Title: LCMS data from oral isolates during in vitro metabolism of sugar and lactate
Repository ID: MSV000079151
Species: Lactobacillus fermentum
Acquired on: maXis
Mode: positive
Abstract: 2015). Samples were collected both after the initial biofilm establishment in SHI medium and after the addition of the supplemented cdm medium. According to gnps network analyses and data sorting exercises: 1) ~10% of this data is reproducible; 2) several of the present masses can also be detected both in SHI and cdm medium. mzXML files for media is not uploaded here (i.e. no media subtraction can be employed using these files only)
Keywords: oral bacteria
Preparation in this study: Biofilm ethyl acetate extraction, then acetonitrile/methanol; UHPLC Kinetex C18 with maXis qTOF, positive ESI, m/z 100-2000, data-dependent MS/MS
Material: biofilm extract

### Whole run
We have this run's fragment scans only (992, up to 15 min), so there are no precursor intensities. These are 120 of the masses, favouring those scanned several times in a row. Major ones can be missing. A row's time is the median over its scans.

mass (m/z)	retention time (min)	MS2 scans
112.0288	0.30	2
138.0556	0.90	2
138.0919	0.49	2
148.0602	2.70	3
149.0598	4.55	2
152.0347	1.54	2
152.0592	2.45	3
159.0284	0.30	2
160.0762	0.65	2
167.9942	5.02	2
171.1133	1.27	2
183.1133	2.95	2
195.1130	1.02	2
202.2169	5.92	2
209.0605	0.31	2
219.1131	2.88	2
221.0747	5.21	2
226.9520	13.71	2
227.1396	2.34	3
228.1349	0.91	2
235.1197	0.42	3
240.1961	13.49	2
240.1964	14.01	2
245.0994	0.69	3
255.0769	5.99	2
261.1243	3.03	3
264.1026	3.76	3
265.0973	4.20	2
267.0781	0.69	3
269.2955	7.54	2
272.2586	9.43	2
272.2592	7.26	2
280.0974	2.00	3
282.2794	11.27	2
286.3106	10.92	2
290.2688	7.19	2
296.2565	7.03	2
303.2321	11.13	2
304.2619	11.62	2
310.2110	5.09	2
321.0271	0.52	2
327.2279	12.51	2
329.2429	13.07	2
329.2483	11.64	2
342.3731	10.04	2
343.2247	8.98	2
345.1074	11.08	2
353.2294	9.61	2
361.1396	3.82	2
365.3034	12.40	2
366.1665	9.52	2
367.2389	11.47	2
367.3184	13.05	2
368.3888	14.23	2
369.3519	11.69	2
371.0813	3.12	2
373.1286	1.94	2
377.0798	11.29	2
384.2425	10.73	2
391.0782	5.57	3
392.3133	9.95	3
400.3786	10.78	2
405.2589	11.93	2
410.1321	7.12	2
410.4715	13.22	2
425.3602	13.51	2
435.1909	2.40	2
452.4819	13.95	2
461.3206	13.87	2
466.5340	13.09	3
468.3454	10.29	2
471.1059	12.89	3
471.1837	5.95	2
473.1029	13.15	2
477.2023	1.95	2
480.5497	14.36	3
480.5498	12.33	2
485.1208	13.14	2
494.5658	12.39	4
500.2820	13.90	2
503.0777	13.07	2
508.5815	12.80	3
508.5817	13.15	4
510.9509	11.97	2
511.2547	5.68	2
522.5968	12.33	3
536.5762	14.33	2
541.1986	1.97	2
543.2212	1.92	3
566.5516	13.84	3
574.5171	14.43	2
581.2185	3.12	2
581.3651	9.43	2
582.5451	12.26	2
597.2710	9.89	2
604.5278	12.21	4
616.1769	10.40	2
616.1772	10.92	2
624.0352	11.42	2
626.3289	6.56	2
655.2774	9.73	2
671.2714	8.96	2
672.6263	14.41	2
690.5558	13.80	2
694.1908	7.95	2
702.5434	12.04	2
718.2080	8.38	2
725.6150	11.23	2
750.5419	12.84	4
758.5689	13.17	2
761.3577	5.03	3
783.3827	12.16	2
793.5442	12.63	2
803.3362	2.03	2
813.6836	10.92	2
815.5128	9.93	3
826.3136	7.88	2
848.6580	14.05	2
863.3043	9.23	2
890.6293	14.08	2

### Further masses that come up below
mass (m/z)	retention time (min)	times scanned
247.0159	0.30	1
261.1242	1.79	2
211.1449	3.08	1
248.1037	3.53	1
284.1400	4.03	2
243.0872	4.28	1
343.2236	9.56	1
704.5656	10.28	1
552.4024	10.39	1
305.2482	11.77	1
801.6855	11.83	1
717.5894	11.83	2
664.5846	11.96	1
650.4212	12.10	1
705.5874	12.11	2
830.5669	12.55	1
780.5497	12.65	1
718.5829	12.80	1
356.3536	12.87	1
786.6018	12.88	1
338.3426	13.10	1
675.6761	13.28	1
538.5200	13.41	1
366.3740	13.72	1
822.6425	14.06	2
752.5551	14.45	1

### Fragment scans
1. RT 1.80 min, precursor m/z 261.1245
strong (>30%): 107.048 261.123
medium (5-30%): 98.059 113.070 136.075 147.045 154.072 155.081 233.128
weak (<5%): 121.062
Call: [M+H]+ of C14H16N2O3; probably cyclo(tyrosyl-prolyl), O=C1NC(Cc2ccc(O)cc2)C(=O)N2CCCC12 or a near isomer. Likely class: Carboxylic acids and derivatives.
Peak assignments:
  98.059 C5H8NO+
  107.048 C7H7O+
  113.070 C5H9N2O+
  121.062 C3H9N2O3+
  136.075 C8H10NO+
  147.045 C9H7O2+
  155.081 C7H11N2O2+
  233.128 C13H17N2O2+ loss of CO
  261.123 C14H17N2O3+ (precursor)

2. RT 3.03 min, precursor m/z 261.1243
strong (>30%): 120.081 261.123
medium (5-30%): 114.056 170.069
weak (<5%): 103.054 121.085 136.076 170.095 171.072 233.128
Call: C14H16N2O3, [M+H]+: cyclo(Phe-4-Hyp) or an isomer (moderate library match). O=C1NC(Cc2ccccc2)C(=O)N2CC(O)CC12.
Peak assignments:
  103.054 C8H7+
  114.056 C5H8NO2+
  120.081 C8H10N+
  233.128 C13H17N2O2+ loss of CO
  261.123 C14H17N2O3+ (precursor)

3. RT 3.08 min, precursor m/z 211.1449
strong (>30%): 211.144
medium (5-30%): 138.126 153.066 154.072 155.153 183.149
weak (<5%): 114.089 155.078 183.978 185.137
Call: [M+H]+ of C11H18N2O2; a weak lead is Cyclo(proline-leucine), CC(C)CC1NC(=O)C2CCCN2C1=O or something close to it.

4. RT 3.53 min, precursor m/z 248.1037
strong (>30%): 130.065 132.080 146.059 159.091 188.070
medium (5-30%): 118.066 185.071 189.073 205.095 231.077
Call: Level 3: C12H13N3O3 | [M+H]+ | c1(CC(NC(N)=O)C(=O)O)c[nH]c2ccccc12 or isomer.
Peak assignments:
  118.066 C8H8N+
  130.065 C9H8N+
  132.080 C9H10N+
  146.059 C9H8NO+
  159.091 C10H11N2+ loss of C2H3NO3
  185.071 C11H9N2O+ loss of CH5NO2
  188.070 C11H10NO2+ loss of CH4N2O
  205.095 C11H13N2O2+ loss of HNCO
  231.077 C12H11N2O3+ loss of NH3

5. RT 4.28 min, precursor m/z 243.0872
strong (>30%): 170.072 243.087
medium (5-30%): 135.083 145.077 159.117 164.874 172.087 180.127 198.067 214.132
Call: [M+H]+ of C12H10N4O2; a weak lead is lumichrome, Cc1cc2nc3[nH]c(=O)[nH]c(=O)c3nc2cc1C or something close to it.

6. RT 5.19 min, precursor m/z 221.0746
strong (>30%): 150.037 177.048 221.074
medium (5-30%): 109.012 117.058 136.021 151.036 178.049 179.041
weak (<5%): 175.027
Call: 2-(4-Morpholinyl)benzothiazole, c1ccc2sc(N3CCOCC3)nc2c1; C11H12N2OS, [M+H]+. No standard was run. Likely class: Benzothiazoles.
Structure candidates for C11H12N2OS [M+H]+, most likely first:
  2-(4-Morpholinyl)benzothiazole, c1ccc2sc(N3CCOCC3)nc2c1 90%
  not listed 10%
Peak assignments:
  109.012 C6H5S+
  136.021 C7H6NS+ from *c1nc2ccccc2s1
  150.037 C8H8NS+ loss of C3H5NO
  177.048 C9H9N2S+ loss of C2H4O
  221.074 C11H13N2OS+ (precursor)

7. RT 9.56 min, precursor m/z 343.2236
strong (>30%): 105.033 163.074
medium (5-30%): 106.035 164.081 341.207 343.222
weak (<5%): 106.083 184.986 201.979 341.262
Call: Tentatively Grindelic acid, CC1=CCC2C(C)(C)CCCC2(C)C12CCC(C)(CC(=O)O)O2 (C20H32O3, [M+Na]+). This scan alone may not settle the call.
Structure candidates for C20H32O3 [M+Na]+, most likely first:
  Grindelic acid, CC1=CCC2C(C)(C)CCCC2(C)C12CCC(C)(CC(=O)O)O2 54%
  not listed 46%
Peak assignments:
  105.033 C7H5O+
  343.222 C20H32NaO3+ (precursor)

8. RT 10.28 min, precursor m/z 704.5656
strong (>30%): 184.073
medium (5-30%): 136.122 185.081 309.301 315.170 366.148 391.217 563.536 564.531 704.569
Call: ether phosphatidylcholine; PC O-31:1; C39H78NO7P; [M+H]+.
Peak assignments:
  184.073 C5H15NO4P+
  185.081 C9H13O4+
  563.536 C37H71O3+

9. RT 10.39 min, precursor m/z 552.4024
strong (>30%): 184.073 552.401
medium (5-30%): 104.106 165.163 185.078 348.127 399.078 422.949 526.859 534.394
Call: LPC 20:0, C28H58NO7P, [M+H]+; lysophosphatidylcholine by its class-specific fragments.
Peak assignments:
  104.106 C5H14NO+
  165.163 C12H21+
  534.394 C28H57NO6P+ loss of H2O
  552.401 C28H59NO7P+ (precursor)

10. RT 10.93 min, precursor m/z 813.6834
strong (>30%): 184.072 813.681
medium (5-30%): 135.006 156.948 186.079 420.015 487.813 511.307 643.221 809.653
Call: Fragments are those of a sphingomyelin. Mass fits SM 42:2;O2, C47H93N2O6P, as [M+H]+.
Peak assignments:
  184.072 C5H15NO4P+
  813.681 C47H94N2O6P+ (precursor)

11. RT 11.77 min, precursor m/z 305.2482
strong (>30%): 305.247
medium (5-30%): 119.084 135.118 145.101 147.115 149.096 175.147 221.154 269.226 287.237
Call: [M+H]+ of C20H32O2. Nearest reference: FA 20:4; the fit is partial.
Peak assignments:
  119.084 C9H11+
  135.118 C10H15+
  147.115 C11H15+
  149.096 C10H13O+
  175.147 C13H19+
  221.154 C14H21O2+ loss of C6H12
  269.226 C20H29+ loss of 2 H2O
  287.237 C20H31O+ loss of H2O
  305.247 C20H33O2+ (precursor)

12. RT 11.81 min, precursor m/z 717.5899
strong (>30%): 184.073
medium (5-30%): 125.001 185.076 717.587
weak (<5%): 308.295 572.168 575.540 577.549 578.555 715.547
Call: Fragments are those of a sphingomyelin. Mass fits SM 35:1;O2, C40H81N2O6P, as [M+H]+.
Peak assignments:
  125.001 C2H6O4P+
  184.073 C5H15NO4P+
  717.587 C40H82N2O6P+ (precursor)

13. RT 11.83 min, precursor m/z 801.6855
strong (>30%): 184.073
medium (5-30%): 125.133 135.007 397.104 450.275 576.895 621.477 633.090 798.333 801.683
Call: [M+H]+ of SM 41:1;O2, C46H93N2O6P (rule-based lipid annotation).
Peak assignments:
  125.133 C9H17+
  184.073 C5H15NO4P+
  801.683 C46H94N2O6P+ (precursor)

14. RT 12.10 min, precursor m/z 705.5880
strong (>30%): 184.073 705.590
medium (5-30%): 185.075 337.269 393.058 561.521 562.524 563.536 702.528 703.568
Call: Likely the lipid SM 34:0;O2 (C39H81N2O6P, [M+H]+).
Peak assignments:
  184.073 C5H15NO4P+
  705.590 C39H82N2O6P+ (precursor)

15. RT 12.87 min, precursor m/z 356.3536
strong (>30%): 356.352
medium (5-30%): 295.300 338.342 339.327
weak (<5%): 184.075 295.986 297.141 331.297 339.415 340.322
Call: [M+H]+ of C22H45NO2; a weak lead is Arachidoyl Ethanolamide, CCCCCCCCCCCCCCCCCCCC(=O)NCCO or something close to it.
Structure candidates for C22H45NO2 [M+H]+, most likely first:
  Arachidoyl Ethanolamide, CCCCCCCCCCCCCCCCCCCC(=O)NCCO 22%
  not listed 78%
Peak assignments:
  295.300 C20H39O+ loss of C2H7NO
  338.342 C22H44NO+ loss of H2O
  339.327 C22H43O2+ loss of NH3
  340.322 C21H42NO2+ loss of CH4
  356.352 C22H46NO2+ (precursor)

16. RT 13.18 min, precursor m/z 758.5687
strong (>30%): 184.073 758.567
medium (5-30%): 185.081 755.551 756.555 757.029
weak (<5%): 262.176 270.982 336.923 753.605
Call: Lipid: PC 34:2 (C42H80NO8P, [M+H]+).
Peak assignments:
  185.081 C9H13O4+
  758.567 C42H81NO8P+ (precursor)

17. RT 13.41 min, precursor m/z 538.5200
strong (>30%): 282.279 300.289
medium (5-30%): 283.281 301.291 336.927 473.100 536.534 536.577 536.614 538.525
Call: A weak lead: Cer 34:1;O2, C34H67NO3, [M+H]+.
Peak assignments:
  282.279 C18H36NO+
  300.289 C18H38NO2+

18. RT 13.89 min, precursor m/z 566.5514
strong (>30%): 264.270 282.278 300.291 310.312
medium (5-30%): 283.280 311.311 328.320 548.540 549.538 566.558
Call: Level 3: Cer 18:1;O2/18:0 | C36H71NO3 | [M+H]+.
Peak assignments:
  264.270 C18H34N+
  282.278 C18H36NO+
  300.291 C18H38NO2+
  310.312 C20H40NO+
  328.320 C20H42NO2+
  548.540 C36H70NO2+ loss of H2O

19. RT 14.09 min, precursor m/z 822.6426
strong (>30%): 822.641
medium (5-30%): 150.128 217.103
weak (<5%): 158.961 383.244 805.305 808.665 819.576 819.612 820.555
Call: A weak lead: HexCer 40:1;O3, C46H89NO9, [M+Na]+. Another ion of the same compound would help confirm this.
Peak assignments:
  150.128 C10H16N+
  383.244 C21H35O6+
  822.641 C46H89NNaO9+ (precursor)

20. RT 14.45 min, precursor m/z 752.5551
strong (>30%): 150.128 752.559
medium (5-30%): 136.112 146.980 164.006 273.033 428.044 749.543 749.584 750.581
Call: A weak lead: PE O-36:2, C41H80NO7P, [M+Na]+. Another ion of the same compound would help confirm this.
Peak assignments:
  136.112 C9H14N+
  146.980 C2H5NaO4P+
  150.128 C10H16N+
  164.006 C2H8NNaO4P+
  752.559 C41H80NNaO7P+ (precursor)

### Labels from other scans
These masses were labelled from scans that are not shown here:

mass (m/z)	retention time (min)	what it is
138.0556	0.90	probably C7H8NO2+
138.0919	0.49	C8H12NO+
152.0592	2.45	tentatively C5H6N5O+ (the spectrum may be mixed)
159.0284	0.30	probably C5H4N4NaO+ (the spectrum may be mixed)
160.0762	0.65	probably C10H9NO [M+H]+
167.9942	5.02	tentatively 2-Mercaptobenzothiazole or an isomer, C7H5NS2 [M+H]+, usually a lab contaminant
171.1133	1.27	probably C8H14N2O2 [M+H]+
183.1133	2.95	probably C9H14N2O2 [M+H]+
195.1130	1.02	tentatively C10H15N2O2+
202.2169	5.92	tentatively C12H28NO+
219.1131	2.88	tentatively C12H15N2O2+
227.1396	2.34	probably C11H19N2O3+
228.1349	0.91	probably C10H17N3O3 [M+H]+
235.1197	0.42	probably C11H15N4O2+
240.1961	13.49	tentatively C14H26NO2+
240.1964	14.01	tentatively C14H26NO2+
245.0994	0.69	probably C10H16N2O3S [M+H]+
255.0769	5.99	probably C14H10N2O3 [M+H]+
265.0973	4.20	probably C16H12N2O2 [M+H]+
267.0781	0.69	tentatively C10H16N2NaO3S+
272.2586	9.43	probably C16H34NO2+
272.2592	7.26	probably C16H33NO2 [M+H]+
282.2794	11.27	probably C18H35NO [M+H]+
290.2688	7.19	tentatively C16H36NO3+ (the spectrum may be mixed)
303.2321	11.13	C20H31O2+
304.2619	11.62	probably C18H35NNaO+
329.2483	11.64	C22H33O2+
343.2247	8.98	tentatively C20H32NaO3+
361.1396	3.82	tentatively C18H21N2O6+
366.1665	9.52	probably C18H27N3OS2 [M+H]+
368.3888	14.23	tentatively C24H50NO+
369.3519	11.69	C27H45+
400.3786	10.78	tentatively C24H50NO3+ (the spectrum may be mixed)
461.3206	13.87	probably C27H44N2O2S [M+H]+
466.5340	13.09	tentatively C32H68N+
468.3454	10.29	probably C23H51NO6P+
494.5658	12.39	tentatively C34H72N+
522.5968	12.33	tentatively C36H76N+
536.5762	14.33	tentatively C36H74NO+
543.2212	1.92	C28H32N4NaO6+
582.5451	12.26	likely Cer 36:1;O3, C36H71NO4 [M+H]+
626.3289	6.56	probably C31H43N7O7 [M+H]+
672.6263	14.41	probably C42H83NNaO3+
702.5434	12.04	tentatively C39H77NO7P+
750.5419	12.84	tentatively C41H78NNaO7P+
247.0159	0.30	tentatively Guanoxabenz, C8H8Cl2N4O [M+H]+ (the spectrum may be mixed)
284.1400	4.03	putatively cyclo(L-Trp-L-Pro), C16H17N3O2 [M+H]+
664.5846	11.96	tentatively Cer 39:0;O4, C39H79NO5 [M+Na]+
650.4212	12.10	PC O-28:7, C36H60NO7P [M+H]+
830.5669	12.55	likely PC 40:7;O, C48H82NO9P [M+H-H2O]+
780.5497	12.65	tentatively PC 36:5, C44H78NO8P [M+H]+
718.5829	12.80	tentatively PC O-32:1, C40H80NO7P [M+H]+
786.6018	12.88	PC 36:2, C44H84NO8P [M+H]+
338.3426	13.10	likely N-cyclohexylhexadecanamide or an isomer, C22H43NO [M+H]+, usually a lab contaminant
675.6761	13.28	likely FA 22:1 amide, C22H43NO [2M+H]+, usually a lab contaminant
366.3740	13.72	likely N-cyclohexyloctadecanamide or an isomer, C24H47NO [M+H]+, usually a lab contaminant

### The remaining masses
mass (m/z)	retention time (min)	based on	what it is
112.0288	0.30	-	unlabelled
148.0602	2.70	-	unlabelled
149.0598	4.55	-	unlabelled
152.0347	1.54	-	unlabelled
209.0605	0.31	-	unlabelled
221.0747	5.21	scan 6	2-(4-Morpholinyl)benzothiazole, C11H12N2OS [M+H]+, usually a lab contaminant
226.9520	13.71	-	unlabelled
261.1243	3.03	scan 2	tentatively cyclo(Phe-4-Hyp) or an isomer, C14H16N2O3 [M+H]+
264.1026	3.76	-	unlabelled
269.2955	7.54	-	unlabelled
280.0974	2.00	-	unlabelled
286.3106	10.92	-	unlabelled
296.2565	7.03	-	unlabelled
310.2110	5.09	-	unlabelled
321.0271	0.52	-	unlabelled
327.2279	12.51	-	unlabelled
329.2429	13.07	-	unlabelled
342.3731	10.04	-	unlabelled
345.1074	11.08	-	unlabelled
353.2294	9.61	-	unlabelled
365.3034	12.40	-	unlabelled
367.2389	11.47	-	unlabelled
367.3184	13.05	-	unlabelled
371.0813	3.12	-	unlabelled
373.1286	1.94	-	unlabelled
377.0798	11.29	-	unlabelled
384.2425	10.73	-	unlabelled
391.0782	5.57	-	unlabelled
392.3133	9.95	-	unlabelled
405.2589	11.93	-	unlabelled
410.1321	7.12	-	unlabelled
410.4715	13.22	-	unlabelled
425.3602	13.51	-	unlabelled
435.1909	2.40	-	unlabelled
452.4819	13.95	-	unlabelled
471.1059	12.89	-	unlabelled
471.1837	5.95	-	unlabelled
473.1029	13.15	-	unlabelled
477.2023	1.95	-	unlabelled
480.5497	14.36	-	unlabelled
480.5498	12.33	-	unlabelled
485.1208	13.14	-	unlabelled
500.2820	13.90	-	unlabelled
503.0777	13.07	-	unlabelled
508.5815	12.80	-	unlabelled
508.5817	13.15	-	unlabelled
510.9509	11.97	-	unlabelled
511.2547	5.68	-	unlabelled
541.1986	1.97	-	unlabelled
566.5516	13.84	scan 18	Cer 18:1;O2/18:0, C36H71NO3 [M+H]+
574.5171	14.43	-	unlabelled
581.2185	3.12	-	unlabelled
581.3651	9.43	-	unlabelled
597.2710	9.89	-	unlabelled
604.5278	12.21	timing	probably [M+Na]+ of the molecule that gives 582.5451 (likely Cer 36:1;O3)
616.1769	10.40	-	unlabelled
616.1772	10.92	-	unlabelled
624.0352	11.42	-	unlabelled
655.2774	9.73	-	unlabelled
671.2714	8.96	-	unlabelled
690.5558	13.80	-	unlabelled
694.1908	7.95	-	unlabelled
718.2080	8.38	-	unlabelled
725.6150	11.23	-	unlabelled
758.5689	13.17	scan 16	PC 34:2, C42H80NO8P [M+H]+
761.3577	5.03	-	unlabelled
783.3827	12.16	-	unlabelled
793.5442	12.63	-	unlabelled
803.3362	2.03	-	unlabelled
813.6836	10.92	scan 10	SM 42:2;O2, C47H93N2O6P [M+H]+
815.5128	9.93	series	likely an ethoxylated polymer, in a series with steps of C2H4O
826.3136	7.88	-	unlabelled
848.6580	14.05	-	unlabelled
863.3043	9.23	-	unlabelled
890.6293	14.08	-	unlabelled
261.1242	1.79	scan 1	likely cyclo(tyrosyl-prolyl) or an isomer, C14H16N2O3 [M+H]+
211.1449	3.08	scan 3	tentatively Cyclo(proline-leucine) or an isomer, C11H18N2O2 [M+H]+
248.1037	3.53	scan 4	tentatively NC(=O)NC(Cc1c[nH]c2ccccc12)C(=O)O or an isomer, C12H13N3O3 [M+H]+
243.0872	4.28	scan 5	tentatively lumichrome or an isomer, C12H10N4O2 [M+H]+
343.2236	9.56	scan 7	tentatively Grindelic acid, C20H32O3 [M+Na]+
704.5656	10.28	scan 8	PC O-31:1, C39H78NO7P [M+H]+
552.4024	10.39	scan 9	LPC 20:0, C28H58NO7P [M+H]+
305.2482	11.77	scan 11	tentatively FA 20:4 or an isomer, C20H32O2 [M+H]+
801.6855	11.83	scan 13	SM 41:1;O2, C46H93N2O6P [M+H]+
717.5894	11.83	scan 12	SM 35:1;O2, C40H81N2O6P [M+H]+
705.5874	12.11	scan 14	likely SM 34:0;O2, C39H81N2O6P [M+H]+
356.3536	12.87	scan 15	tentatively Arachidoyl Ethanolamide or an isomer, C22H45NO2 [M+H]+
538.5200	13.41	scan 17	tentatively Cer 34:1;O2, C34H67NO3 [M+H]+
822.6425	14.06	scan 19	tentatively HexCer 40:1;O3, C46H89NO9 [M+Na]+
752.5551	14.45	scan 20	tentatively PE O-36:2, C41H80NO7P [M+Na]+

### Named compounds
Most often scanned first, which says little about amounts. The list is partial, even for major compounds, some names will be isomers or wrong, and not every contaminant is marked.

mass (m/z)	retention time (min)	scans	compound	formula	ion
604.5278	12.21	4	likely Cer 36:1;O3	C36H71NO4	probably [M+Na]+
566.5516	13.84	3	Cer 18:1;O2/18:0	C36H71NO3	[M+H]+
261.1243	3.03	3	tentatively cyclo(Phe-4-Hyp) or an isomer	C14H16N2O3	[M+H]+
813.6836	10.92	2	SM 42:2;O2	C47H93N2O6P	[M+H]+
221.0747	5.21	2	2-(4-Morpholinyl)benzothiazole, usually a lab contaminant	C11H12N2OS	[M+H]+
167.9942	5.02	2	tentatively 2-Mercaptobenzothiazole or an isomer, usually a lab contaminant	C7H5NS2	[M+H]+
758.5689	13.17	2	PC 34:2	C42H80NO8P	[M+H]+
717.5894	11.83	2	SM 35:1;O2	C40H81N2O6P	[M+H]+
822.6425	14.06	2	tentatively HexCer 40:1;O3	C46H89NO9	[M+Na]+
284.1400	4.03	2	putatively cyclo(L-Trp-L-Pro)	C16H17N3O2	[M+H]+
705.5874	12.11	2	likely SM 34:0;O2	C39H81N2O6P	[M+H]+
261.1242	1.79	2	likely cyclo(tyrosyl-prolyl) or an isomer	C14H16N2O3	[M+H]+
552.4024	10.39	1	LPC 20:0	C28H58NO7P	[M+H]+
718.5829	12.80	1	tentatively PC O-32:1	C40H80NO7P	[M+H]+
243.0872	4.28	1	tentatively lumichrome or an isomer	C12H10N4O2	[M+H]+
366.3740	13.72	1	likely N-cyclohexyloctadecanamide or an isomer, usually a lab contaminant	C24H47NO	[M+H]+
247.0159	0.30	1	tentatively Guanoxabenz (the spectrum may be mixed)	C8H8Cl2N4O	[M+H]+
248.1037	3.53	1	tentatively NC(=O)NC(Cc1c[nH]c2ccccc12)C(=O)O or an isomer	C12H13N3O3	[M+H]+
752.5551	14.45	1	tentatively PE O-36:2	C41H80NO7P	[M+Na]+
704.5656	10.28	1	PC O-31:1	C39H78NO7P	[M+H]+
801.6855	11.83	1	SM 41:1;O2	C46H93N2O6P	[M+H]+
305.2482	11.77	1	tentatively FA 20:4 or an isomer	C20H32O2	[M+H]+
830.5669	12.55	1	likely PC 40:7;O	C48H82NO9P	[M+H-H2O]+
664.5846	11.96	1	tentatively Cer 39:0;O4	C39H79NO5	[M+Na]+
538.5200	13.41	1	tentatively Cer 34:1;O2	C34H67NO3	[M+H]+
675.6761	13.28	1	likely FA 22:1 amide, usually a lab contaminant	C22H43NO	[2M+H]+
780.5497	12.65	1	tentatively PC 36:5	C44H78NO8P	[M+H]+
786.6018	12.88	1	PC 36:2	C44H84NO8P	[M+H]+
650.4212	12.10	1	PC O-28:7	C36H60NO7P	[M+H]+
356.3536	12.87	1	tentatively Arachidoyl Ethanolamide or an isomer	C22H45NO2	[M+H]+
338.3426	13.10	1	likely N-cyclohexylhexadecanamide or an isomer, usually a lab contaminant	C22H43NO	[M+H]+
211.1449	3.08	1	tentatively Cyclo(proline-leucine) or an isomer	C11H18N2O2	[M+H]+
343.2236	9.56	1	tentatively Grindelic acid	C20H32O3	[M+Na]+